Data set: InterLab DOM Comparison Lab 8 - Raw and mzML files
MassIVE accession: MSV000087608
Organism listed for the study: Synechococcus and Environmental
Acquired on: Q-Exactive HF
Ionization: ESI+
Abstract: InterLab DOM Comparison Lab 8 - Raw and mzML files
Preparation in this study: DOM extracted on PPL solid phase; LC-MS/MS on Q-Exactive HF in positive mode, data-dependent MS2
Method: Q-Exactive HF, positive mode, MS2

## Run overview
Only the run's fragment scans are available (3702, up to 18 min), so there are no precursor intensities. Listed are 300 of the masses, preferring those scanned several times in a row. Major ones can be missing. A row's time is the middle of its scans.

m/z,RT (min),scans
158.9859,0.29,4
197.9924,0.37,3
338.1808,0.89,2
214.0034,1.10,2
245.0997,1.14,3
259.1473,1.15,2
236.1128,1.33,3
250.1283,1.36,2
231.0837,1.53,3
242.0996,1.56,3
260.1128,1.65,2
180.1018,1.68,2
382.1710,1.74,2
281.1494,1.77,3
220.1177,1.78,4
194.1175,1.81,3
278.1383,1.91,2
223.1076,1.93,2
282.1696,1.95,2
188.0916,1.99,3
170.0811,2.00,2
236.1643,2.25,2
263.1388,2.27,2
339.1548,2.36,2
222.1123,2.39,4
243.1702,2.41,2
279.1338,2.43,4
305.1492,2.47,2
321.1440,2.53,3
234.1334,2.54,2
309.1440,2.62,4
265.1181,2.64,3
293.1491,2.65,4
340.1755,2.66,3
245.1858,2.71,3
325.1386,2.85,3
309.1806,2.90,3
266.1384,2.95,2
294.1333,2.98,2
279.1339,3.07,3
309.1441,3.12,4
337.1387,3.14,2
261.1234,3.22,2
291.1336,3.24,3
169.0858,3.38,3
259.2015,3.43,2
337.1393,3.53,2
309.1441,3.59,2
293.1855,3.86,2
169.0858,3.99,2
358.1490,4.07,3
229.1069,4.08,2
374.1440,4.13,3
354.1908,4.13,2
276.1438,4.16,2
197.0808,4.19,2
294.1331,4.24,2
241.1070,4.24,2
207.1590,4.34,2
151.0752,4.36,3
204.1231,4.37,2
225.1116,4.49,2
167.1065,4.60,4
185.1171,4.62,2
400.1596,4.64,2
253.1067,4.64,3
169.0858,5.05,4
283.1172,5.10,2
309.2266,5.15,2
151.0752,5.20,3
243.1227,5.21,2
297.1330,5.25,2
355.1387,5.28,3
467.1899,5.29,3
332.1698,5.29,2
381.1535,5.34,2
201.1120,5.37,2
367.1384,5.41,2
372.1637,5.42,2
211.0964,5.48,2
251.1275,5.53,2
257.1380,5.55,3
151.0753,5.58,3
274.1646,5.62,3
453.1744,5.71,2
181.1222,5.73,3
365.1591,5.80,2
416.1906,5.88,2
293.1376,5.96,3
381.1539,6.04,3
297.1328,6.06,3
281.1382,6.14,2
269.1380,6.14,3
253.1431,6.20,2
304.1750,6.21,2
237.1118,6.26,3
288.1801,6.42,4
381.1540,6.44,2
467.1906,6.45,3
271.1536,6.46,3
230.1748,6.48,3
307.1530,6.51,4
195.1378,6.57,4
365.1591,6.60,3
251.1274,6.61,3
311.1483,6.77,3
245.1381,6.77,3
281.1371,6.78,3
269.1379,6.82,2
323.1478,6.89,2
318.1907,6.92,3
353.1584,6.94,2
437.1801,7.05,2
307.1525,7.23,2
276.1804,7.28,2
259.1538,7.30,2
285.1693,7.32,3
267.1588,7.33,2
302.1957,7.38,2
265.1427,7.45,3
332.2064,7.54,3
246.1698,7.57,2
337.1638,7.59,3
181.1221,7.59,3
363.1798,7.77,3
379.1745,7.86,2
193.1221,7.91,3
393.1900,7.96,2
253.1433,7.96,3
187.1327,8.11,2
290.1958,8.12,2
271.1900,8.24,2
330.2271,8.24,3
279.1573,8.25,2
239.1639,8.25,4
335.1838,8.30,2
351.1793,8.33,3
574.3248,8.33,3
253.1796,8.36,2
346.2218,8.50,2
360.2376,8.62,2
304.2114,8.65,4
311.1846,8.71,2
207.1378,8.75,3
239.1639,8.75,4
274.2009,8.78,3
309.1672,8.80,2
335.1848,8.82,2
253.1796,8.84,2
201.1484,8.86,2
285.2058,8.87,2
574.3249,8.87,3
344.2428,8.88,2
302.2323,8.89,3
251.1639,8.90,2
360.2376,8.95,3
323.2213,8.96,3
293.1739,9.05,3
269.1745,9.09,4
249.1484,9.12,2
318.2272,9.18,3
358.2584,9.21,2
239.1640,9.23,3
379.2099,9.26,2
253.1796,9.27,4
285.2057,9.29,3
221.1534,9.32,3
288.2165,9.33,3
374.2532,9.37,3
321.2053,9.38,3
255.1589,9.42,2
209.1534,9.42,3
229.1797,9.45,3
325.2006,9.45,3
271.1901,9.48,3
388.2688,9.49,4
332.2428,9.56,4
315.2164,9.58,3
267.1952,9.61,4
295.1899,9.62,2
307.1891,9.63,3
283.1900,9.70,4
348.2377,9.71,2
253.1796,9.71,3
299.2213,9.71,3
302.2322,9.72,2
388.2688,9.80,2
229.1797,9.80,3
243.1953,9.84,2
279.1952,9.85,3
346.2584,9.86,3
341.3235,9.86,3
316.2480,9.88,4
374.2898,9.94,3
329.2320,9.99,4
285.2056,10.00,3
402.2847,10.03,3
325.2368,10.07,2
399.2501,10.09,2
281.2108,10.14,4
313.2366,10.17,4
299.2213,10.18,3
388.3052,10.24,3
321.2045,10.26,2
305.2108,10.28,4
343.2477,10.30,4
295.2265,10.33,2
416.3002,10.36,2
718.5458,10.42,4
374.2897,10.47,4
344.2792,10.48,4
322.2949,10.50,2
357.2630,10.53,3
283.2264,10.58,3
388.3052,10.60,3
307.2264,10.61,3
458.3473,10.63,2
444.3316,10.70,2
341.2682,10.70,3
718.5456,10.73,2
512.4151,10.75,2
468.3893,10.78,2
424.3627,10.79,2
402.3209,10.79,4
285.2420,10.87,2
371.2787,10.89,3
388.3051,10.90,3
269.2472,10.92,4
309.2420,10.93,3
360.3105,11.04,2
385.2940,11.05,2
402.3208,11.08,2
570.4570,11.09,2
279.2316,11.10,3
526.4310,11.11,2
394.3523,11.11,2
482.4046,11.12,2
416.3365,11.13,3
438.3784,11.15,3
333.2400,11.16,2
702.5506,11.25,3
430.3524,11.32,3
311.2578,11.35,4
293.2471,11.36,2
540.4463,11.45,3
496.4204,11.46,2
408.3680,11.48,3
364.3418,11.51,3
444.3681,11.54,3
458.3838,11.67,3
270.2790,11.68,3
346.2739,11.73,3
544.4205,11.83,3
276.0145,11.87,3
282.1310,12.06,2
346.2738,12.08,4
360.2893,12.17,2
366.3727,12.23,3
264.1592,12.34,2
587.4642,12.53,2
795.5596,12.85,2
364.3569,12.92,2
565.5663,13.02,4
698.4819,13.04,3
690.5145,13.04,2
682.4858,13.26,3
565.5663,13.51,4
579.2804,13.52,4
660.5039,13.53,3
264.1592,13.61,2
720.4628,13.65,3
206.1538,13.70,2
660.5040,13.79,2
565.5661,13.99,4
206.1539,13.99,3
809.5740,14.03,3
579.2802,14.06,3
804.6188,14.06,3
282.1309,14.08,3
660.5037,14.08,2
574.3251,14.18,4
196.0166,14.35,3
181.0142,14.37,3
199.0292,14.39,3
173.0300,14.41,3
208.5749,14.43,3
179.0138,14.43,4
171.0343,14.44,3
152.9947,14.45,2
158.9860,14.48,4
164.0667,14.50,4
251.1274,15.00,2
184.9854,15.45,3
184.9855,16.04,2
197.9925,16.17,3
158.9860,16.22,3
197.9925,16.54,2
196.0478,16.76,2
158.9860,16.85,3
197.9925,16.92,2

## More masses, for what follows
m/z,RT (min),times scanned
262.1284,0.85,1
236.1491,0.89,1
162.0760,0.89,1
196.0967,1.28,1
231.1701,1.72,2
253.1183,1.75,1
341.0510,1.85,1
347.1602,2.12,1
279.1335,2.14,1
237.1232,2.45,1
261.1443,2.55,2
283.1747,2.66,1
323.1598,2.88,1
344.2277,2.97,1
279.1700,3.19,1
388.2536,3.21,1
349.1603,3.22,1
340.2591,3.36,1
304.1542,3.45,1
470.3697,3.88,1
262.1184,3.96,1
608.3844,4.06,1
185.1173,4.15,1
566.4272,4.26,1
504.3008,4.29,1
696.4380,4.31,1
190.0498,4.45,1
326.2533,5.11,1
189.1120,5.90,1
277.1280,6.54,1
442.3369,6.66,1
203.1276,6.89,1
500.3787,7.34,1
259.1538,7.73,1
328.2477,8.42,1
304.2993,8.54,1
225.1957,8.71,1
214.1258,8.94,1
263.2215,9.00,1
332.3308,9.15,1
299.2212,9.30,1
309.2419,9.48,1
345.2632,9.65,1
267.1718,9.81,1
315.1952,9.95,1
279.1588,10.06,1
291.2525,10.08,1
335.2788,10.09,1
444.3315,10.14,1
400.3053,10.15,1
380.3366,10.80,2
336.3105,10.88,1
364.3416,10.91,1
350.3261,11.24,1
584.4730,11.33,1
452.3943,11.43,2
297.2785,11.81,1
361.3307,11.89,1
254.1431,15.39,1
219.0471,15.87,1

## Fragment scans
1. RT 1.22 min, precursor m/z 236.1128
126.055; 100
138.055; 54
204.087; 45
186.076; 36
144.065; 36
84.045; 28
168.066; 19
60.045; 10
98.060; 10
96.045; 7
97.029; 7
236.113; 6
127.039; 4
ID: [M+H]+ of C9H17NO6; probably Methyl 2-acetamido-2-deoxy-glucopyranoside, COC1OC(CO)C(O)C(O)C1NC(C)=O or a near isomer. Confidence 0.77. Class: Organooxygen compounds.
Peak formulas, by exact mass:
  m/z 60.045 C2H6NO+ (loss of C7H12O5)
  m/z 84.045 C4H6NO+ (loss of C5H12O5)
  m/z 96.045 C5H6NO+
  m/z 97.029 C5H5O2+
  m/z 98.060 C5H8NO+ (loss of C4H10O5)
  m/z 126.055 C6H8NO2+
  m/z 127.039 C6H7O3+
  m/z 138.055 C7H8NO2+
  m/z 144.065 C6H10NO3+ (loss of C3H8O3)
  m/z 168.066 C8H10NO3+
  m/z 186.076 C8H12NO4+
  m/z 204.087 C8H14NO5+ (loss of CH4O)
  m/z 236.113 C9H18NO6+ (precursor)

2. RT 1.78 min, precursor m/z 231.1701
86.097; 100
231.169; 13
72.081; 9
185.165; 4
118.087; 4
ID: [M+H]+ of C11H22N2O3; a weak lead is H-Ile-Val-OH, CCC(C)C(N)C(=O)NC(C(=O)O)C(C)C or something close to it. Confidence 0.52.
Peak formulas, by exact mass:
  m/z 72.081 C4H10N+ (loss of C7H13NO3)
  m/z 86.097 C5H12N+ (loss of C6H11NO3)
  m/z 185.165 C10H21N2O+ (loss of CH2O2)
  m/z 231.169 C11H23N2O3+ (precursor)

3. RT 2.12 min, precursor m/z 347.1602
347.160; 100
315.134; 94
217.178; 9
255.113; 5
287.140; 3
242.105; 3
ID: [M+H]+ of C18H22N2O5; a weak lead is COc1cc(-c2nc3c(n2O)C(=O)CC(C)(C)C3)cc(OC)c1OC or something close to it. Confidence 0.50.
Peak formulas, by exact mass:
  m/z 255.113 C15H15N2O2+ (loss of C3H8O3)
  m/z 315.134 C17H19N2O4+ (loss of CH4O)
  m/z 347.160 C18H23N2O5+ (precursor)

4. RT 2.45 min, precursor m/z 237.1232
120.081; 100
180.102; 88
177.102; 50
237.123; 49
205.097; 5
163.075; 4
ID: [M+H]+ of C12H16N2O3; probably methyl (2S)-2-[(2-aminoacetyl)amino]-3-phenylpropanoate, COC(=O)C(Cc1ccccc1)NC(=O)CN or a near isomer. Confidence 0.75. Class: Carboxylic acids and derivatives.
Peak formulas, by exact mass:
  m/z 120.081 C8H10N+ (loss of C4H7NO3)
  m/z 177.102 C10H13N2O+ (loss of C2H4O2)
  m/z 180.102 C10H14NO2+ (loss of C2H3NO)
  m/z 205.097 C11H13N2O2+ (loss of CH4O)
  m/z 237.123 C12H17N2O3+ (precursor)

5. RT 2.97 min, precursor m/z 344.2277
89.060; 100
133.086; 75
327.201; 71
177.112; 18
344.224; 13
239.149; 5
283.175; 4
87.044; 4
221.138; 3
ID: C14H30O8, seen as [M+NH4]+; assigned to heptaethylene glycol, OCCOCCOCCOCCOCCOCCOCCO. Confidence 0.96. Class: Organooxygen compounds.
Possible structures for C14H30O8 [M+NH4]+ (probability):
  heptaethylene glycol, OCCOCCOCCOCCOCCOCCOCCO (0.96)
  other (0.04)
Peak formulas, by exact mass:
  m/z 89.060 C4H9O2+
  m/z 133.086 C6H13O3+
  m/z 177.112 C8H17O4+
  m/z 239.149 C10H23O6+ (loss of C4H11NO2)
  m/z 283.175 C12H27O7+ (loss of C2H7NO)
  m/z 327.201 C14H31O8+ (loss of NH3)

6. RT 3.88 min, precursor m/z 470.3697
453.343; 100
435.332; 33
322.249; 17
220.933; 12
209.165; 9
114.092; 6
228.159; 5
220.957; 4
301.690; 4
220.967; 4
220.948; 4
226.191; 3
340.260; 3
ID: Tentatively O=C1CCCCCNC(=O)CCCCCNC(=O)CCCCCNC(=O)CCCCCN1 (C24H44N4O4, [M+NH4]+). Confidence 0.60.
Possible structures for C24H44N4O4 [M+NH4]+ (probability):
  O=C1CCCCCNC(=O)CCCCCNC(=O)CCCCCNC(=O)CCCCCN1 (0.60)
  other (0.40)
Peak formulas, by exact mass:
  m/z 114.092 C6H12NO+
  m/z 209.165 C12H21N2O+
  m/z 322.249 C18H32N3O2+ (loss of C6H16N2O2)
  m/z 435.332 C24H43N4O3+ (loss of H2O + NH3)
  m/z 453.343 C24H45N4O4+ (loss of NH3)

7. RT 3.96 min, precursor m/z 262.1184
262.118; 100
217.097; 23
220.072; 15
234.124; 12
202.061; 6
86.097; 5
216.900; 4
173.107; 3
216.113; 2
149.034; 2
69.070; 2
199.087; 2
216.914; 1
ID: [M+H]+, C13H15N3O3, N1=C(c2ncccc2C(=O)O)NC(=O)C1(C)C(C)C, Imazapyr [level 2].
Peak formulas, by exact mass:
  m/z 69.070 C5H9+ (loss of C8H7N3O3)
  m/z 86.097 C5H12N+ (loss of C8H4N2O3)
  m/z 149.034 C7H5N2O2+ (loss of C6H11NO)
  m/z 173.107 C11H13N2+ (loss of C2H3NO3)
  m/z 199.087 C12H11N2O+ (loss of CH5NO2)
  m/z 202.061 C10H8N3O2+ (loss of C3H8O)
  m/z 216.113 C12H14N3O+ (loss of CH2O2)
  m/z 217.097 C12H13N2O2+ (loss of CH3NO)
  m/z 220.072 C10H10N3O3+ (loss of C3H6)
  m/z 234.124 C12H16N3O2+ (loss of CO)
  m/z 262.118 C13H16N3O3+ (precursor)

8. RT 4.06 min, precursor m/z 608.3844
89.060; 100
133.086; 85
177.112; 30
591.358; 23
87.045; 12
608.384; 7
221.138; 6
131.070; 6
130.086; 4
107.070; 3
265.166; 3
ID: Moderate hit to HO-PEG13-OH, OCCOCCOCCOCCOCCOCCOCCOCCOCCOCCOCCOCCOCCO; C26H54O14 as [M+NH4]+. The formula is firmer than the structure.
Peak formulas, by exact mass:
  m/z 87.045 C4H7O2+
  m/z 89.060 C4H9O2+
  m/z 133.086 C6H13O3+
  m/z 177.112 C8H17O4+
  m/z 221.138 C10H21O5+
  m/z 265.166 C12H25O6+
  m/z 608.384 C26H58NO14+ (precursor)

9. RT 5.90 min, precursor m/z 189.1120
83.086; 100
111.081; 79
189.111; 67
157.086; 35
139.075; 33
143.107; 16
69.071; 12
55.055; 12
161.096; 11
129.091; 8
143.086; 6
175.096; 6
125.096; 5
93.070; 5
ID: Tentatively Suberic acid monomethyl ester, COC(=O)CCCCCCC(=O)O (C9H16O4, [M+H]+). Confidence 0.57.
Possible structures for C9H16O4 [M+H]+ (probability):
  Suberic acid monomethyl ester, COC(=O)CCCCCCC(=O)O (0.57)
  Azelaic acid, O=C(O)CCCCCCCC(=O)O (0.10)
  other (0.33)
Peak formulas, by exact mass:
  m/z 55.055 C4H7+ (loss of C5H10O4)
  m/z 69.071 C5H9+ (loss of C4H8O4)
  m/z 83.086 C6H11+ (loss of C3H6O4)
  m/z 93.070 C7H9+
  m/z 111.081 C7H11O+ (loss of C2H6O3)
  m/z 125.096 C8H13O+ (loss of CH2O2 + H2O)
  m/z 129.091 C7H13O2+ (loss of C2H4O2)
  m/z 139.075 C8H11O2+
  m/z 143.107 C8H15O2+ (loss of CH2O2)
  m/z 157.086 C8H13O3+ (loss of CH4O)
  m/z 175.096 C8H15O4+ (loss of CH2)
  m/z 189.111 C9H17O4+ (precursor)

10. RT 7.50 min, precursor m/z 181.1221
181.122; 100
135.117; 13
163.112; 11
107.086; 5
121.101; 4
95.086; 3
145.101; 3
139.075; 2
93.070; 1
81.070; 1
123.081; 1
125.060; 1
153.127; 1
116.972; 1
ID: Dihydroactinidiolide, C11H16O2, [M+H]+, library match (level 2). SMILES CC1(C)CCCC2(C)OC(=O)C=C12 Regioisomers cannot be ruled out by MS2.
Peak formulas, by exact mass:
  m/z 81.070 C6H9+ (loss of C5H8O2)
  m/z 93.070 C7H9+ (loss of C4H8O2)
  m/z 95.086 C7H11+ (loss of C4H6O2)
  m/z 107.086 C8H11+ (loss of C3H6O2)
  m/z 121.101 C9H13+ (loss of C2H4O2)
  m/z 123.081 C8H11O+ (loss of C3H6O)
  m/z 125.060 C7H9O2+ (loss of C4H8)
  m/z 135.117 C10H15+ (loss of CH2O2)
  m/z 139.075 C8H11O2+ (loss of C3H6)
  m/z 145.101 C11H13+ (loss of 2 H2O)
  m/z 153.127 C10H17O+ (loss of CO)
  m/z 163.112 C11H15O+ (loss of H2O)
  m/z 181.122 C11H17O2+ (precursor)

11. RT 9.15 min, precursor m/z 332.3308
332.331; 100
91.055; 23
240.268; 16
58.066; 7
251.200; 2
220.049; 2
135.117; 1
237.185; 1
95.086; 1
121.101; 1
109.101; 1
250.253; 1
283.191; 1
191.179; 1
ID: [M]+ of C23H42N: Benzyl-dimethyl-tetradecylammonium, CCCCCCCCCCCCCC[N+](C)(C)Cc1ccccc1, or an isomer much like it. Confidence 0.93.
Peak formulas, by exact mass:
  m/z 58.066 C3H8N+
  m/z 91.055 C7H7+
  m/z 95.086 C7H11+
  m/z 121.101 C9H13+
  m/z 135.117 C10H15+ (loss of C13H27N)
  m/z 240.268 C16H34N+ (loss of C7H8)
  m/z 332.331 C23H42N+ (precursor)

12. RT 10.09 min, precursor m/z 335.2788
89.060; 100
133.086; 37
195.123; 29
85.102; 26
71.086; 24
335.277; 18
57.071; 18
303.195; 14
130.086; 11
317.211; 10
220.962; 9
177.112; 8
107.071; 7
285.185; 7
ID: [M+H]+ of C18H38O5; a weak lead is 2-[2-[2-(2-decoxyethoxy)ethoxy]ethoxy]ethanol, CCCCCCCCCCOCCOCCOCCOCCO or something close to it. Confidence 0.65. Class: Organooxygen compounds.
Peak formulas, by exact mass:
  m/z 57.071 C4H9+
  m/z 71.086 C5H11+
  m/z 85.102 C6H13+
  m/z 107.071 C4H11O3+
  m/z 195.123 C8H19O5+ (loss of C10H20)
  m/z 335.277 C18H39O5+ (precursor)

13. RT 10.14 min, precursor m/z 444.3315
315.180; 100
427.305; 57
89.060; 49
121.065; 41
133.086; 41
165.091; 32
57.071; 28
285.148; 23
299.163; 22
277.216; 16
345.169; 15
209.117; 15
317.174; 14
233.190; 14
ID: [M+NH4]+ of C24H42O6, probably CC(C)(C)CC(C)(C)c1ccc(OCCOCCOCCOCCOCCO)cc1. Confidence 0.72.
Possible structures for C24H42O6 [M+NH4]+ (probability):
  CC(C)(C)CC(C)(C)c1ccc(OCCOCCOCCOCCOCCO)cc1 (0.72)
  other (0.28)
Peak formulas, by exact mass:
  m/z 57.071 C4H9+
  m/z 121.065 C8H9O+
  m/z 165.091 C10H13O2+
  m/z 209.117 C12H17O3+
  m/z 233.190 C16H25O+
  m/z 315.180 C16H27O6+ (loss of C8H19N)
  m/z 427.305 C24H43O6+ (loss of NH3)

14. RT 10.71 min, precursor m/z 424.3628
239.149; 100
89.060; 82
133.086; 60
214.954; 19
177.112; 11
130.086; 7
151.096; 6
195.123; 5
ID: [M+NH4]+ of C22H46O6; probably Laureth-5, CCCCCCCCCCCCOCCOCCOCCOCCOCCO or a near isomer. Confidence 0.76.
Possible structures for C22H46O6 [M+NH4]+ (probability):
  Laureth-5, CCCCCCCCCCCCOCCOCCOCCOCCOCCO (0.48)
  CCCCCCCCCCC(C)OCCOCCOCCOCCOCCO (0.17)
  CCCCCCCCCC(CC)OCCOCCOCCOCCOCCO (0.09)
  CCCCCCCC(CCCC)OCCOCCOCCOCCOCCO (0.04)
  other (0.22)
Peak formulas, by exact mass:
  m/z 151.096 C6H15O4+
  m/z 195.123 C8H19O5+
  m/z 239.149 C10H23O6+ (loss of C12H27N)

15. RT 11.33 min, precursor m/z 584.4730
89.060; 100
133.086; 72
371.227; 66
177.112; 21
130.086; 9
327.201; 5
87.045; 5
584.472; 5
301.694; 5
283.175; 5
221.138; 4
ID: [M+NH4]+ of C30H62O9; a weak lead is CCCCCCCCCCCCCCOCCOCCOCCOCCOCCOCCOCCOCCO or something close to it. Confidence 0.58.
Peak formulas, by exact mass:
  m/z 87.045 C4H7O2+
  m/z 89.060 C4H9O2+
  m/z 133.086 C6H13O3+
  m/z 177.112 C8H17O4+
  m/z 221.138 C10H21O5+
  m/z 283.175 C12H27O7+
  m/z 327.201 C14H31O8+
  m/z 371.227 C16H35O9+
  m/z 584.472 C30H66NO9+ (precursor)

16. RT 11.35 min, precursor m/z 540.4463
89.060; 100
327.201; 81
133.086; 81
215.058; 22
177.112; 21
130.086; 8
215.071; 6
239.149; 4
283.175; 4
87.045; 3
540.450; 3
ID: [M+NH4]+ of C28H58O8; a weak lead is CCCCCCCCCCCCCCOCCOCCOCCOCCOCCOCCOCCO or something close to it. Confidence 0.59.
Peak formulas, by exact mass:
  m/z 239.149 C10H23O6+
  m/z 283.175 C12H27O7+
  m/z 327.201 C14H31O8+
  m/z 540.450 C28H62NO8+ (precursor)

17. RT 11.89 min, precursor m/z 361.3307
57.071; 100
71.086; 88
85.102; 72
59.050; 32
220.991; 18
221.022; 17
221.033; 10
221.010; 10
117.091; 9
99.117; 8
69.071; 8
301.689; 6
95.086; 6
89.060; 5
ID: [M+H]+ of C21H44O4; a weak lead is 1-[1-(1-dodecoxypropan-2-yloxy)propan-2-yloxy]propan-2-ol, CCCCCCCCCCCCOCC(C)OCC(C)OCC(C)O or something close to it. Confidence 0.50. Class: Organooxygen compounds.
Peak formulas, by exact mass:
  m/z 57.071 C4H9+
  m/z 59.050 C3H7O+
  m/z 69.071 C5H9+
  m/z 71.086 C5H11+
  m/z 85.102 C6H13+
  m/z 95.086 C7H11+
  m/z 99.117 C7H15+
  m/z 117.091 C6H13O2+

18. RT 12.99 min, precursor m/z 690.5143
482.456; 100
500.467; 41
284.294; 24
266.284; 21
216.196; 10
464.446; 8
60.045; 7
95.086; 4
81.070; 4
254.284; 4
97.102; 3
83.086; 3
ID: Probably HexCer 31:1;O4, C37H71NO10, as [M+H]+. Confidence 0.80.
Peak formulas, by exact mass:
  m/z 60.045 C2H6NO+
  m/z 81.070 C6H9+
  m/z 95.086 C7H11+
  m/z 216.196 C12H26NO2+
  m/z 266.284 C18H36N+
  m/z 284.294 C18H38NO+
  m/z 464.446 C30H58NO2+
  m/z 482.456 C30H60NO3+
  m/z 500.467 C30H62NO4+ (loss of C7H10O6)

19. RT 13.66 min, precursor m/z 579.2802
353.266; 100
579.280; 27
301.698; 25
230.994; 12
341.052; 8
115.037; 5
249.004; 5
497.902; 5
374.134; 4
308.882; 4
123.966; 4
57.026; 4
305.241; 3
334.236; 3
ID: A weak lead: SQMG 16:0, C25H48O11S, [M+Na]+. Confidence 0.70.
Peak formulas, by exact mass:
  m/z 115.037 C3H8NaO3+
  m/z 341.052 C9H18NaO10S+
  m/z 353.266 C19H38NaO4+
  m/z 579.280 C25H48NaO11S+ (precursor)

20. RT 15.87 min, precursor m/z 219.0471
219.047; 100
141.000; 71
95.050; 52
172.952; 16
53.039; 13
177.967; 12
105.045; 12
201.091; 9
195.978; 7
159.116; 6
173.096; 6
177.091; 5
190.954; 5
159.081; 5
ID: Tentatively Diphenylsulfone, O=S(=O)(c1ccccc1)c1ccccc1 (C12H10O2S, [M+H]+). Confidence 0.67. Class: Benzene and substituted derivatives.
Possible structures for C12H10O2S [M+H]+ (probability):
  Diphenylsulfone, O=S(=O)(c1ccccc1)c1ccccc1 (0.67)
  other (0.33)
Peak formulas, by exact mass:
  m/z 53.039 C4H5+ (loss of C8H6O2S)
  m/z 95.050 C6H7O+ (loss of C6H4OS)
  m/z 141.000 C6H5O2S+ (loss of C6H6)
  m/z 159.081 C11H11O+ (loss of COS)
  m/z 219.047 C12H11O2S+ (precursor)

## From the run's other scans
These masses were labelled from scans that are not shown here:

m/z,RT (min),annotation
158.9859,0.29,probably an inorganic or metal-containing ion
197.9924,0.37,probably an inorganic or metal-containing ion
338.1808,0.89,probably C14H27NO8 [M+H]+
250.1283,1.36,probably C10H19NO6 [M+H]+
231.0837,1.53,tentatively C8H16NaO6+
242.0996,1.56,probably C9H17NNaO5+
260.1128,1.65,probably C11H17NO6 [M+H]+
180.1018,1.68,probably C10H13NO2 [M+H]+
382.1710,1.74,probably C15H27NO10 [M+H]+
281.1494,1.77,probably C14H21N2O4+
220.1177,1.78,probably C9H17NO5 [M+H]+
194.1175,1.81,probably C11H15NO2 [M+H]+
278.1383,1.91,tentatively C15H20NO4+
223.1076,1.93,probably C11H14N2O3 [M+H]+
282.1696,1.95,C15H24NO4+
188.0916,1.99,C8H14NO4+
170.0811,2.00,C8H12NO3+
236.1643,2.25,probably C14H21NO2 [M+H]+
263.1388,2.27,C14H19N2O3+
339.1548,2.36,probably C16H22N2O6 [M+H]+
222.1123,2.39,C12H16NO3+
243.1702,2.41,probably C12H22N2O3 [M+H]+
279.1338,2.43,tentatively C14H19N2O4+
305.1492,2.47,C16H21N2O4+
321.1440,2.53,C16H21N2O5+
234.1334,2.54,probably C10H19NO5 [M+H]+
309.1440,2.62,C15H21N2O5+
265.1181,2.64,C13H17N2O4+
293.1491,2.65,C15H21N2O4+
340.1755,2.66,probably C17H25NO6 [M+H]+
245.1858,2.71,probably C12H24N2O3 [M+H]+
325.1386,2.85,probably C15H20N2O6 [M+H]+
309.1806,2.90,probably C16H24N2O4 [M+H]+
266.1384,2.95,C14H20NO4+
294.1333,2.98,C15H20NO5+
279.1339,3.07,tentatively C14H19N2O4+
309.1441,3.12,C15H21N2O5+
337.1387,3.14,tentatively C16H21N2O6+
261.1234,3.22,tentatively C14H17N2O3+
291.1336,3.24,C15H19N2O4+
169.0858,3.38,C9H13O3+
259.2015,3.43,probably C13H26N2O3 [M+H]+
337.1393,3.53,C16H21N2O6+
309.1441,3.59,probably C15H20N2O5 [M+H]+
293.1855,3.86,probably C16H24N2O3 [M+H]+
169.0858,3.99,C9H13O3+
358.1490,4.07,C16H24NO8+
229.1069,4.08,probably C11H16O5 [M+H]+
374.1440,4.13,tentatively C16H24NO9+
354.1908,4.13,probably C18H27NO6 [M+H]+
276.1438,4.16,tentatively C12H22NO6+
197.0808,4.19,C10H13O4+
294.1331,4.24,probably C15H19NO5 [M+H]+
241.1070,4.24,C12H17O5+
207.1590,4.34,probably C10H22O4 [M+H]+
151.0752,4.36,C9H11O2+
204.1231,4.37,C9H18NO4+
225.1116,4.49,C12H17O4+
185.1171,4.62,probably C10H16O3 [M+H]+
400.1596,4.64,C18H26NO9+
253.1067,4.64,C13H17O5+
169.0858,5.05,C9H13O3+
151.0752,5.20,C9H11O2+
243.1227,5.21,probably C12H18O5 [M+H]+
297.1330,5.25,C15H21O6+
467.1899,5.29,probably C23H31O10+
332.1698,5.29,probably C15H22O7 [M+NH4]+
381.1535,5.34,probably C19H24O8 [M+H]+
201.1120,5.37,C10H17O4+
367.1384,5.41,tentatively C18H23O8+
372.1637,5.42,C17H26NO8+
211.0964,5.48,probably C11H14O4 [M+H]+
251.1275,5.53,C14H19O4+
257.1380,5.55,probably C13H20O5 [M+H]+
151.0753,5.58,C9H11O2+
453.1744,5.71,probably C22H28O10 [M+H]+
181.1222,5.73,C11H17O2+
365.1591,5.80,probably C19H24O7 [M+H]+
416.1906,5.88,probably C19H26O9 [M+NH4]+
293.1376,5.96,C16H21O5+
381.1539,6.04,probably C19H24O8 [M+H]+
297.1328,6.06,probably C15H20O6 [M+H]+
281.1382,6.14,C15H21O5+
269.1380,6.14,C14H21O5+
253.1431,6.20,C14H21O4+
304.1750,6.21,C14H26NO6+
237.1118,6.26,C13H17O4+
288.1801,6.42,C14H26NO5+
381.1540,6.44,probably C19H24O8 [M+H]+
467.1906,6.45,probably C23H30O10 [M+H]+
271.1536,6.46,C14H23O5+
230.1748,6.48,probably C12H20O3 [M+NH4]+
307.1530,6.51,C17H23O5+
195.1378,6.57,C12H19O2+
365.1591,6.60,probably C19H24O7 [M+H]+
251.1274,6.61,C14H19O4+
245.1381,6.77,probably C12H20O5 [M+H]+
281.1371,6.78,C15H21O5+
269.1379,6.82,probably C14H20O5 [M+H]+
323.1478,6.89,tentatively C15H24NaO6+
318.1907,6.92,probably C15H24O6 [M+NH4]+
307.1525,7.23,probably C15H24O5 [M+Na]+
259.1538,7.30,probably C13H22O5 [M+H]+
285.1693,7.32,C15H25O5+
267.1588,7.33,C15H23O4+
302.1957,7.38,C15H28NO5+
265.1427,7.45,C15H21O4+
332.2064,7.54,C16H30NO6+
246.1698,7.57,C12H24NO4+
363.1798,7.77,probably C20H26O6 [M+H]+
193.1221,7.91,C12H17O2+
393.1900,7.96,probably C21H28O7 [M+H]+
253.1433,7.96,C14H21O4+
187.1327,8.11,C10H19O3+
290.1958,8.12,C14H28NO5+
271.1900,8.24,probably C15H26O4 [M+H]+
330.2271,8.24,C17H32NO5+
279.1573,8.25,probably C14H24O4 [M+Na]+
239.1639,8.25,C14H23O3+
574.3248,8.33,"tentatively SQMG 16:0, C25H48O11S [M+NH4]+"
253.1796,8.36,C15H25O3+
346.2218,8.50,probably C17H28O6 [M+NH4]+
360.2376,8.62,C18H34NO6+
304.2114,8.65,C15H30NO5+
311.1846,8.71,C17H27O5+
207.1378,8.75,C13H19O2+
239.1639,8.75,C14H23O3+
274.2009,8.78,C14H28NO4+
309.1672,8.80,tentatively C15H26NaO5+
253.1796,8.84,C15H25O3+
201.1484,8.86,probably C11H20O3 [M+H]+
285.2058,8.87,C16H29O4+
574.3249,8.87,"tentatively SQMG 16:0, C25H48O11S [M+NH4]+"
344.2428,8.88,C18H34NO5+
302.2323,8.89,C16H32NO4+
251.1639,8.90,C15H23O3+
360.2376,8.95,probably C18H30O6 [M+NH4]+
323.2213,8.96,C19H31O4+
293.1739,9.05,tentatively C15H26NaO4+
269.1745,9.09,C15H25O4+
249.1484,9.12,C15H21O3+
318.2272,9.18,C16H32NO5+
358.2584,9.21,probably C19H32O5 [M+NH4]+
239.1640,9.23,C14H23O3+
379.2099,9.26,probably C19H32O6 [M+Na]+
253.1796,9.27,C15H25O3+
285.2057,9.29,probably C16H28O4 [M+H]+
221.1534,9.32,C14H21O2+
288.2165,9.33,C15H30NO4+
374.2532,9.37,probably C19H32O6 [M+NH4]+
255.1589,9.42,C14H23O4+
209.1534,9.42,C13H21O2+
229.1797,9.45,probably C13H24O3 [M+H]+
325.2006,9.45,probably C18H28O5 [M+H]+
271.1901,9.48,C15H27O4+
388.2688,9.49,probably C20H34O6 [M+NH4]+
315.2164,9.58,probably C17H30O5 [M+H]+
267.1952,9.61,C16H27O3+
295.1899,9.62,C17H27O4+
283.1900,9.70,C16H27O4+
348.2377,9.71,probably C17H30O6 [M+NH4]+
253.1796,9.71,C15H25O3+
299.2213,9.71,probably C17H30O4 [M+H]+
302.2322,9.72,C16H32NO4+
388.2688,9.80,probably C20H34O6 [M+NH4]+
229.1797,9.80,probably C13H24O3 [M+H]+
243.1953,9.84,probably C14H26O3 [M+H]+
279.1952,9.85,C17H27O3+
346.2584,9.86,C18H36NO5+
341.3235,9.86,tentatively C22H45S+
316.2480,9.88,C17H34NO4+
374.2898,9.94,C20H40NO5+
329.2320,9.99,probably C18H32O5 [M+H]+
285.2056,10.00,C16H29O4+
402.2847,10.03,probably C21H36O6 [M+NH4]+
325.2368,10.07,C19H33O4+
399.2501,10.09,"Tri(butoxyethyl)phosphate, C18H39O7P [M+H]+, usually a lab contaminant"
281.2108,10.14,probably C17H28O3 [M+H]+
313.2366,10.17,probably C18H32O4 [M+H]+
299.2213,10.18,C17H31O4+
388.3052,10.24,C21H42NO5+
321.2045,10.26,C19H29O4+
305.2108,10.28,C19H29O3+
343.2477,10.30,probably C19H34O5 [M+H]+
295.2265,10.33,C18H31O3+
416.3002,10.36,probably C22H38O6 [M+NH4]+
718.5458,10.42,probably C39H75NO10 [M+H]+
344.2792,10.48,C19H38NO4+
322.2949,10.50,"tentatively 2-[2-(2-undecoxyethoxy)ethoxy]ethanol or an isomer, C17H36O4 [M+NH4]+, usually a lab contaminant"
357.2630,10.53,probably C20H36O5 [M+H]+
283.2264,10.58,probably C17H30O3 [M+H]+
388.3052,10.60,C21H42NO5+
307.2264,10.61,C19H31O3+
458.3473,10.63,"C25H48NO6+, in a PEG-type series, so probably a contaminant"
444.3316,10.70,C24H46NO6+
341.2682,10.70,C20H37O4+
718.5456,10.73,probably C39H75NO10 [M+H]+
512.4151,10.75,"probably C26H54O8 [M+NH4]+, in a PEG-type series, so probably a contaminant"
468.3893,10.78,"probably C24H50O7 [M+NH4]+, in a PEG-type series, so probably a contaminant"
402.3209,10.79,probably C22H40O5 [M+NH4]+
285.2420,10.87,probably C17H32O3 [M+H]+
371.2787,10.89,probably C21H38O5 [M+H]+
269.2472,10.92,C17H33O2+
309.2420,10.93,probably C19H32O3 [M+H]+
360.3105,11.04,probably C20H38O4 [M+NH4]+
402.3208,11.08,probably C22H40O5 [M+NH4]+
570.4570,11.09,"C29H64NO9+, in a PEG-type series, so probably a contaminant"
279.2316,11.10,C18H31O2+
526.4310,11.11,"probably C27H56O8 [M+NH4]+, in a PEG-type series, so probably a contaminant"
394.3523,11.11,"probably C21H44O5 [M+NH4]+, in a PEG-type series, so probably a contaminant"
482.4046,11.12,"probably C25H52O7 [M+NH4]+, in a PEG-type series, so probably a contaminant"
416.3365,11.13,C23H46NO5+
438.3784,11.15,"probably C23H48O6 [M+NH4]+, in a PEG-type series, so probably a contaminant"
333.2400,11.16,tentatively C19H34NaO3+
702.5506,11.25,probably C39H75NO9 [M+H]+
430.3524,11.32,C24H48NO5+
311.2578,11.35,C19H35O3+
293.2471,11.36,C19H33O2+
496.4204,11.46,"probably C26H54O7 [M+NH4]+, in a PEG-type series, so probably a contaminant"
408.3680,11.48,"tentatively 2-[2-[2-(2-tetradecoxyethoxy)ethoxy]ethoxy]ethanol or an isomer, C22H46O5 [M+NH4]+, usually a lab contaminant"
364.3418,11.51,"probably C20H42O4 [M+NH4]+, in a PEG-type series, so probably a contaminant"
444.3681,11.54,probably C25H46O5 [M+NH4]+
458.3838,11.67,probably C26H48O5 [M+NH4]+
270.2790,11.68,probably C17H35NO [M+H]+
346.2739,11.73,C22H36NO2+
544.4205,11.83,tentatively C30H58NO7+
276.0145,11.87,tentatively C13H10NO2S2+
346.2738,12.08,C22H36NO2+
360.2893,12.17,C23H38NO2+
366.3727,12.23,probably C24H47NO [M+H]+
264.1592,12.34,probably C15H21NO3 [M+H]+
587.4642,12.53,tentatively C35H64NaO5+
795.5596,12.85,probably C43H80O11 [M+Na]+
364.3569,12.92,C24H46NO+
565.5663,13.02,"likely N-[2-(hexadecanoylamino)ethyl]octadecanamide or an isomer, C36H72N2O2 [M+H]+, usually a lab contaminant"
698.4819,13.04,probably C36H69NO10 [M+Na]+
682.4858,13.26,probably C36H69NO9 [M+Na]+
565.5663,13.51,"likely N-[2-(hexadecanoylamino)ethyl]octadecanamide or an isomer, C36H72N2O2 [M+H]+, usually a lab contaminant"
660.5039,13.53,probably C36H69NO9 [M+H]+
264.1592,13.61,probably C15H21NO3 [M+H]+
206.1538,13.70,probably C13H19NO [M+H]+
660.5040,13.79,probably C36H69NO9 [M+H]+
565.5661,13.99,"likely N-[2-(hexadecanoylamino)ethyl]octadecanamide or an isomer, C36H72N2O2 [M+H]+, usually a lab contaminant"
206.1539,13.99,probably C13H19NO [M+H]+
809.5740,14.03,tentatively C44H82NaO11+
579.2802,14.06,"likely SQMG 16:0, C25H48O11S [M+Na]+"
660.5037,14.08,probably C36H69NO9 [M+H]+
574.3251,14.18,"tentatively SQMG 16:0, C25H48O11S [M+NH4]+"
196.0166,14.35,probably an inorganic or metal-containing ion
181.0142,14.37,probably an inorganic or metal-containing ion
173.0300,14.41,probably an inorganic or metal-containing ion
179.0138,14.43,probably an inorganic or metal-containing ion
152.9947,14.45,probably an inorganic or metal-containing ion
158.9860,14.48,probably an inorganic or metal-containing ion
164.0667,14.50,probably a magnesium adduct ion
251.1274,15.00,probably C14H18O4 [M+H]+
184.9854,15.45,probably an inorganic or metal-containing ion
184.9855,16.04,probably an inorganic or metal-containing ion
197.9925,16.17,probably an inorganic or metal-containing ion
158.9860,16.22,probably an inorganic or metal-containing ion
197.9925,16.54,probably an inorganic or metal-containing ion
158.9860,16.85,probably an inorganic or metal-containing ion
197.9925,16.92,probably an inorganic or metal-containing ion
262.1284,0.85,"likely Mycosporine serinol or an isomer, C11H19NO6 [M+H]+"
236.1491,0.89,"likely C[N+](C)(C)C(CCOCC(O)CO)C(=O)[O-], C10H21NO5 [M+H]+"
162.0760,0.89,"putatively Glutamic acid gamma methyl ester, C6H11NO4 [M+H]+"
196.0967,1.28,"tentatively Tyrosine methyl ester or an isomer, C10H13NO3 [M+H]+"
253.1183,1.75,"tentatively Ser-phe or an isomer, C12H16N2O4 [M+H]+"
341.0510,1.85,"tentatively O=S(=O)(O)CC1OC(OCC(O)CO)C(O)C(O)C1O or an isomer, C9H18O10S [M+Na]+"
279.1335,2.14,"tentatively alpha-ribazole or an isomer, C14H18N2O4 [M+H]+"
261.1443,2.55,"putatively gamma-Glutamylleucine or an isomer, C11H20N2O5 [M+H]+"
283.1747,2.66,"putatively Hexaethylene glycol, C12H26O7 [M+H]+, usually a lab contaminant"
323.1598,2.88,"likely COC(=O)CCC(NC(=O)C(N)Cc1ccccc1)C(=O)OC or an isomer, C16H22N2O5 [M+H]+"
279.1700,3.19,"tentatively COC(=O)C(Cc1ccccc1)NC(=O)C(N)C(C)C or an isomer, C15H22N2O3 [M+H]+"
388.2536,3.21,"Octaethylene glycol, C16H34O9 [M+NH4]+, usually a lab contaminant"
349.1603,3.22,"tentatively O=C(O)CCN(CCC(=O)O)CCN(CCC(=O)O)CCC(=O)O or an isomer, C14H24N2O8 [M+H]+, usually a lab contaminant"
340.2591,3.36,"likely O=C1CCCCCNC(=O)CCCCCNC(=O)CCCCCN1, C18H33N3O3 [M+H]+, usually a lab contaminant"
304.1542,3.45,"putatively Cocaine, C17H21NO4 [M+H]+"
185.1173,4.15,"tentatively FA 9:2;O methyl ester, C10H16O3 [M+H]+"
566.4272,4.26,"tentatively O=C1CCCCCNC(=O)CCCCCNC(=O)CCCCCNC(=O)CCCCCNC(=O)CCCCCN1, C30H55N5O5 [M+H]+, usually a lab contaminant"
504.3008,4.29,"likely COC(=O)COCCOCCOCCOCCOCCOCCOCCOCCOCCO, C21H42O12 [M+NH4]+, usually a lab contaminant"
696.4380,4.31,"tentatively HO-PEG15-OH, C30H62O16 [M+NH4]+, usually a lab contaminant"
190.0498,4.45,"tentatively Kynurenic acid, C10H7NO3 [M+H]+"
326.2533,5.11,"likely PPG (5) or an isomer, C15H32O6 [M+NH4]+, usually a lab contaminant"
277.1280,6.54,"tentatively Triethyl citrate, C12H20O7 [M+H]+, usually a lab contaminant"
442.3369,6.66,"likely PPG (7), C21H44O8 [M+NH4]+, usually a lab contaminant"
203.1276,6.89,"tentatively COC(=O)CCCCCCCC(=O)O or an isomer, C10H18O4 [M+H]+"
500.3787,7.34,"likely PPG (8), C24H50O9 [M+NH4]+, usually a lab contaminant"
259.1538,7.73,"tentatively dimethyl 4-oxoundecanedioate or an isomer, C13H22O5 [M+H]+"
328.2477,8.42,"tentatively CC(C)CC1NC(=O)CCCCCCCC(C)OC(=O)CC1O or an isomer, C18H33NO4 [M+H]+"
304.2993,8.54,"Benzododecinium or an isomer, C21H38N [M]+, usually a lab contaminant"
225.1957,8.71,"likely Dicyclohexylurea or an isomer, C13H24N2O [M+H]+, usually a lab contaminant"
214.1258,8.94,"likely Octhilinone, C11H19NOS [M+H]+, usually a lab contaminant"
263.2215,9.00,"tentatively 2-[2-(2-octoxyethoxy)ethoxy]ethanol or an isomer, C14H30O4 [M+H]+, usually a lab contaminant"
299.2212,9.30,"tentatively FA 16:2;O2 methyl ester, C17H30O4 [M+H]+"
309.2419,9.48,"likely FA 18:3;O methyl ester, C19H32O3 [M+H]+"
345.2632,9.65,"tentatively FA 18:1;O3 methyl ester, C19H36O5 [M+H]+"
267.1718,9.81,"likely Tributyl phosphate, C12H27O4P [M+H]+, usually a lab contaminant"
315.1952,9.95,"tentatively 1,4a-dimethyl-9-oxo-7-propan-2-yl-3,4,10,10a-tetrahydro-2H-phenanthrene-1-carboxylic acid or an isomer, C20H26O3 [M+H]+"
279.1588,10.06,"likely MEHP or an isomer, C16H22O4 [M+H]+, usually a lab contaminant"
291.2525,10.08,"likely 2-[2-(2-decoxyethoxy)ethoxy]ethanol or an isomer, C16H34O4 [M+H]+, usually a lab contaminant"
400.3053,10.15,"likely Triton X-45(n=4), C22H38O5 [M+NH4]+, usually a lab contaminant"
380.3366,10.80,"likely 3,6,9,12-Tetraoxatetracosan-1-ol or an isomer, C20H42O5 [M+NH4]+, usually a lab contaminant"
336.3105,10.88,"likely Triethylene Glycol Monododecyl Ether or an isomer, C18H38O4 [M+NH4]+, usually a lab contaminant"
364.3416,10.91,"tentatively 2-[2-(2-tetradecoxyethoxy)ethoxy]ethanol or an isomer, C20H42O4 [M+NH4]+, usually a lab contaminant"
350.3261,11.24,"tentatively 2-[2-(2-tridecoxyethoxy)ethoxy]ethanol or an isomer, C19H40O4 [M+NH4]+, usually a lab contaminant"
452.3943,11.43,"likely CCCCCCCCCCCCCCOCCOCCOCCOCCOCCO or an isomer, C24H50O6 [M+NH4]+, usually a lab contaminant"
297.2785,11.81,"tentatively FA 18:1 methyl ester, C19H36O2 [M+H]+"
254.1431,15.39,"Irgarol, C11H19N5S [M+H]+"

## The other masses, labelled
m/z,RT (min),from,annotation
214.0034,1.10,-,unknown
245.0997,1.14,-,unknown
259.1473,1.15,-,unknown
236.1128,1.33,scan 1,"likely Methyl 2-acetamido-2-deoxy-glucopyranoside or an isomer, C9H17NO6 [M+H]+"
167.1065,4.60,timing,probably [M+H-H2O]+ of the molecule that gives 185.1171 (C10H16O3)
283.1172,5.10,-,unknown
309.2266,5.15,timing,"probably [M+H]+ of the molecule that gives 326.2533 (likely PPG (5) or an isomer), usually a lab contaminant"
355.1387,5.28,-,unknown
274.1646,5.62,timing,probably [M+NH4]+ of the molecule that gives 257.1380 (C13H20O5)
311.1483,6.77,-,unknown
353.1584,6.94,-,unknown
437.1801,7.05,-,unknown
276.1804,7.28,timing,probably [M+NH4]+ of the molecule that gives 259.1538 (C13H22O5)
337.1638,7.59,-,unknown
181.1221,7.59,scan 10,"putatively Dihydroactinidiolide, C11H16O2 [M+H]+"
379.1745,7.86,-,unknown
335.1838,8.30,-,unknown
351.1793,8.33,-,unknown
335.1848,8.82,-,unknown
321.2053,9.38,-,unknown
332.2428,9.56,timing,probably [M+NH4]+ of the molecule that gives 315.2164 (C17H30O5)
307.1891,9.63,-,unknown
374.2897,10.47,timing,probably [M+NH4]+ of the molecule that gives 357.2630 (C20H36O5)
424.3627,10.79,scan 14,"likely Laureth-5 or an isomer, C22H46O6 [M+NH4]+, usually a lab contaminant"
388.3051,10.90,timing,probably [M+NH4]+ of the molecule that gives 371.2787 (C21H38O5)
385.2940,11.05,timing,probably [M+H]+ of the molecule that gives 402.3208 (C22H40O5)
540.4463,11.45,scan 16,"tentatively CCCCCCCCCCCCCCOCCOCCOCCOCCOCCOCCOCCO or an isomer, C28H58O8 [M+NH4]+, usually a lab contaminant"
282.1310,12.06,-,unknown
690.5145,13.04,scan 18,"likely HexCer 31:1;O4, C37H71NO10 [M+H]+"
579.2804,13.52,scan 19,"tentatively SQMG 16:0, C25H48O11S [M+Na]+"
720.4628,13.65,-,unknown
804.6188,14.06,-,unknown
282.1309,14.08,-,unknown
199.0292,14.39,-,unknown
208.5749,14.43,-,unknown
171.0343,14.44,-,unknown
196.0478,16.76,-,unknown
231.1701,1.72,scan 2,"tentatively H-Ile-Val-OH or an isomer, C11H22N2O3 [M+H]+"
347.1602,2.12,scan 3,"tentatively COc1cc(-c2nc3c(n2O)C(=O)CC(C)(C)C3)cc(OC)c1OC or an isomer, C18H22N2O5 [M+H]+"
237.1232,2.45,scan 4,"likely methyl (2S)-2-[(2-aminoacetyl)amino]-3-phenylpropanoate or an isomer, C12H16N2O3 [M+H]+"
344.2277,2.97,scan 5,"heptaethylene glycol, C14H30O8 [M+NH4]+, usually a lab contaminant"
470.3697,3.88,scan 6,"tentatively O=C1CCCCCNC(=O)CCCCCNC(=O)CCCCCNC(=O)CCCCCN1, C24H44N4O4 [M+NH4]+, usually a lab contaminant"
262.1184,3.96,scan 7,"putatively Imazapyr, C13H15N3O3 [M+H]+"
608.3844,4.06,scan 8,"tentatively HO-PEG13-OH or an isomer, C26H54O14 [M+NH4]+, usually a lab contaminant"
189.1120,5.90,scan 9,"tentatively Suberic acid monomethyl ester, C9H16O4 [M+H]+"
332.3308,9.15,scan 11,"Benzyl-dimethyl-tetradecylammonium or an isomer, C23H42N [M]+, usually a lab contaminant"
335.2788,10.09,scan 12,"tentatively 2-[2-[2-(2-decoxyethoxy)ethoxy]ethoxy]ethanol or an isomer, C18H38O5 [M+H]+, usually a lab contaminant"
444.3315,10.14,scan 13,"likely CC(C)(C)CC(C)(C)c1ccc(OCCOCCOCCOCCOCCO)cc1, C24H42O6 [M+NH4]+, usually a lab contaminant"
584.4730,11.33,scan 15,"tentatively CCCCCCCCCCCCCCOCCOCCOCCOCCOCCOCCOCCOCCO or an isomer, C30H62O9 [M+NH4]+, usually a lab contaminant"
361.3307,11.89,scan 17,"tentatively 1-[1-(1-dodecoxypropan-2-yloxy)propan-2-yloxy]propan-2-ol or an isomer, C21H44O4 [M+H]+, usually a lab contaminant"
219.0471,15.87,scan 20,"tentatively Diphenylsulfone, C12H10O2S [M+H]+, usually a lab contaminant"

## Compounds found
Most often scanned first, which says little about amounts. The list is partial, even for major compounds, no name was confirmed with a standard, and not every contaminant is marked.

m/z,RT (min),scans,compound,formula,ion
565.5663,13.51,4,"likely N-[2-(hexadecanoylamino)ethyl]octadecanamide or an isomer, usually a lab contaminant",C36H72N2O2,[M+H]+
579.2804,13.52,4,tentatively SQMG 16:0,C25H48O11S,[M+Na]+
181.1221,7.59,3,putatively Dihydroactinidiolide,C11H16O2,[M+H]+
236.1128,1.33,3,likely Methyl 2-acetamido-2-deoxy-glucopyranoside or an isomer,C9H17NO6,[M+H]+
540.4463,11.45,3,"tentatively CCCCCCCCCCCCCCOCCOCCOCCOCCOCCOCCOCCO or an isomer, usually a lab contaminant",C28H58O8,[M+NH4]+
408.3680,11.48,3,"tentatively 2-[2-[2-(2-tetradecoxyethoxy)ethoxy]ethoxy]ethanol or an isomer, usually a lab contaminant",C22H46O5,[M+NH4]+
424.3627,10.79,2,"likely Laureth-5 or an isomer, usually a lab contaminant",C22H46O6,[M+NH4]+
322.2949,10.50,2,"tentatively 2-[2-(2-undecoxyethoxy)ethoxy]ethanol or an isomer, usually a lab contaminant",C17H36O4,[M+NH4]+
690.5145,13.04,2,likely HexCer 31:1;O4,C37H71NO10,[M+H]+
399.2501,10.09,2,"Tri(butoxyethyl)phosphate, usually a lab contaminant",C18H39O7P,[M+H]+
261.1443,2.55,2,putatively gamma-Glutamylleucine or an isomer,C11H20N2O5,[M+H]+
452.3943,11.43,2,"likely CCCCCCCCCCCCCCOCCOCCOCCOCCOCCO or an isomer, usually a lab contaminant",C24H50O6,[M+NH4]+
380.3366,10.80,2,"likely 3,6,9,12-Tetraoxatetracosan-1-ol or an isomer, usually a lab contaminant",C20H42O5,[M+NH4]+
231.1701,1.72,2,tentatively H-Ile-Val-OH or an isomer,C11H22N2O3,[M+H]+
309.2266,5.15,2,"likely PPG (5) or an isomer, usually a lab contaminant",C15H32O6,probably [M+H]+
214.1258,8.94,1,"likely Octhilinone, usually a lab contaminant",C11H19NOS,[M+H]+
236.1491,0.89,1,likely C[N+](C)(C)C(CCOCC(O)CO)C(=O)[O-],C10H21NO5,[M+H]+
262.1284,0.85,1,likely Mycosporine serinol or an isomer,C11H19NO6,[M+H]+
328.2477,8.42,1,tentatively CC(C)CC1NC(=O)CCCCCCCC(C)OC(=O)CC1O or an isomer,C18H33NO4,[M+H]+
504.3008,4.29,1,"likely COC(=O)COCCOCCOCCOCCOCCOCCOCCOCCOCCO, usually a lab contaminant",C21H42O12,[M+NH4]+
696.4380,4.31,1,"tentatively HO-PEG15-OH, usually a lab contaminant",C30H62O16,[M+NH4]+
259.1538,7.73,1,tentatively dimethyl 4-oxoundecanedioate or an isomer,C13H22O5,[M+H]+
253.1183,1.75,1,tentatively Ser-phe or an isomer,C12H16N2O4,[M+H]+
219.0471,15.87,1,"tentatively Diphenylsulfone, usually a lab contaminant",C12H10O2S,[M+H]+
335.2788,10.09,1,"tentatively 2-[2-[2-(2-decoxyethoxy)ethoxy]ethoxy]ethanol or an isomer, usually a lab contaminant",C18H38O5,[M+H]+
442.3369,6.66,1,"likely PPG (7), usually a lab contaminant",C21H44O8,[M+NH4]+
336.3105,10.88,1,"likely Triethylene Glycol Monododecyl Ether or an isomer, usually a lab contaminant",C18H38O4,[M+NH4]+
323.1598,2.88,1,likely COC(=O)CCC(NC(=O)C(N)Cc1ccccc1)C(=O)OC or an isomer,C16H22N2O5,[M+H]+
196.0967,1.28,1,tentatively Tyrosine methyl ester or an isomer,C10H13NO3,[M+H]+
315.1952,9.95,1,"tentatively 1,4a-dimethyl-9-oxo-7-propan-2-yl-3,4,10,10a-tetrahydro-2H-phenanthrene-1-carboxylic acid or an isomer",C20H26O3,[M+H]+
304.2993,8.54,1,"Benzododecinium or an isomer, usually a lab contaminant",C21H38N,[M]+
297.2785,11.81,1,tentatively FA 18:1 methyl ester,C19H36O2,[M+H]+
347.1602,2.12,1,tentatively COc1cc(-c2nc3c(n2O)C(=O)CC(C)(C)C3)cc(OC)c1OC or an isomer,C18H22N2O5,[M+H]+
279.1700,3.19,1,tentatively COC(=O)C(Cc1ccccc1)NC(=O)C(N)C(C)C or an isomer,C15H22N2O3,[M+H]+
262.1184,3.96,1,putatively Imazapyr,C13H15N3O3,[M+H]+
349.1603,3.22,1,"tentatively O=C(O)CCN(CCC(=O)O)CCN(CCC(=O)O)CCC(=O)O or an isomer, usually a lab contaminant",C14H24N2O8,[M+H]+
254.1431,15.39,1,Irgarol,C11H19N5S,[M+H]+
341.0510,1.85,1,tentatively O=S(=O)(O)CC1OC(OCC(O)CO)C(O)C(O)C1O or an isomer,C9H18O10S,[M+Na]+
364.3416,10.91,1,"tentatively 2-[2-(2-tetradecoxyethoxy)ethoxy]ethanol or an isomer, usually a lab contaminant",C20H42O4,[M+NH4]+
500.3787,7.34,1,"likely PPG (8), usually a lab contaminant",C24H50O9,[M+NH4]+
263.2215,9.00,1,"tentatively 2-[2-(2-octoxyethoxy)ethoxy]ethanol or an isomer, usually a lab contaminant",C14H30O4,[M+H]+
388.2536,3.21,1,"Octaethylene glycol, usually a lab contaminant",C16H34O9,[M+NH4]+
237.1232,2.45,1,likely methyl (2S)-2-[(2-aminoacetyl)amino]-3-phenylpropanoate or an isomer,C12H16N2O3,[M+H]+
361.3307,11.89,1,"tentatively 1-[1-(1-dodecoxypropan-2-yloxy)propan-2-yloxy]propan-2-ol or an isomer, usually a lab contaminant",C21H44O4,[M+H]+
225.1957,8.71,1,"likely Dicyclohexylurea or an isomer, usually a lab contaminant",C13H24N2O,[M+H]+
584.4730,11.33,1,"tentatively CCCCCCCCCCCCCCOCCOCCOCCOCCOCCOCCOCCOCCO or an isomer, usually a lab contaminant",C30H62O9,[M+NH4]+
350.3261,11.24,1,"tentatively 2-[2-(2-tridecoxyethoxy)ethoxy]ethanol or an isomer, usually a lab contaminant",C19H40O4,[M+NH4]+
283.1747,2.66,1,"putatively Hexaethylene glycol, usually a lab contaminant",C12H26O7,[M+H]+
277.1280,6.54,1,"tentatively Triethyl citrate, usually a lab contaminant",C12H20O7,[M+H]+
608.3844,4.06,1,"tentatively HO-PEG13-OH or an isomer, usually a lab contaminant",C26H54O14,[M+NH4]+
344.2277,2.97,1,"heptaethylene glycol, usually a lab contaminant",C14H30O8,[M+NH4]+
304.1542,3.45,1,putatively Cocaine,C17H21NO4,[M+H]+
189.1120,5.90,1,tentatively Suberic acid monomethyl ester,C9H16O4,[M+H]+
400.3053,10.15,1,"likely Triton X-45(n=4), usually a lab contaminant",C22H38O5,[M+NH4]+
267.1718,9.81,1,"likely Tributyl phosphate, usually a lab contaminant",C12H27O4P,[M+H]+
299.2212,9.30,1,tentatively FA 16:2;O2 methyl ester,C17H30O4,[M+H]+
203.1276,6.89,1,tentatively COC(=O)CCCCCCCC(=O)O or an isomer,C10H18O4,[M+H]+
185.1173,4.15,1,tentatively FA 9:2;O methyl ester,C10H16O3,[M+H]+
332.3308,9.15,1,"Benzyl-dimethyl-tetradecylammonium or an isomer, usually a lab contaminant",C23H42N,[M]+
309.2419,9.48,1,likely FA 18:3;O methyl ester,C19H32O3,[M+H]+
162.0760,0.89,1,putatively Glutamic acid gamma methyl ester,C6H11NO4,[M+H]+
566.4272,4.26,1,"tentatively O=C1CCCCCNC(=O)CCCCCNC(=O)CCCCCNC(=O)CCCCCNC(=O)CCCCCN1, usually a lab contaminant",C30H55N5O5,[M+H]+
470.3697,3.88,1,"tentatively O=C1CCCCCNC(=O)CCCCCNC(=O)CCCCCNC(=O)CCCCCN1, usually a lab contaminant",C24H44N4O4,[M+NH4]+
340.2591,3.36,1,"likely O=C1CCCCCNC(=O)CCCCCNC(=O)CCCCCN1, usually a lab contaminant",C18H33N3O3,[M+H]+
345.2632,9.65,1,tentatively FA 18:1;O3 methyl ester,C19H36O5,[M+H]+
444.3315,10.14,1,"likely CC(C)(C)CC(C)(C)c1ccc(OCCOCCOCCOCCOCCO)cc1, usually a lab contaminant",C24H42O6,[M+NH4]+
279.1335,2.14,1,tentatively alpha-ribazole or an isomer,C14H18N2O4,[M+H]+
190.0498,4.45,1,tentatively Kynurenic acid,C10H7NO3,[M+H]+
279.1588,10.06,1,"likely MEHP or an isomer, usually a lab contaminant",C16H22O4,[M+H]+
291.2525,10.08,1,"likely 2-[2-(2-decoxyethoxy)ethoxy]ethanol or an isomer, usually a lab contaminant",C16H34O4,[M+H]+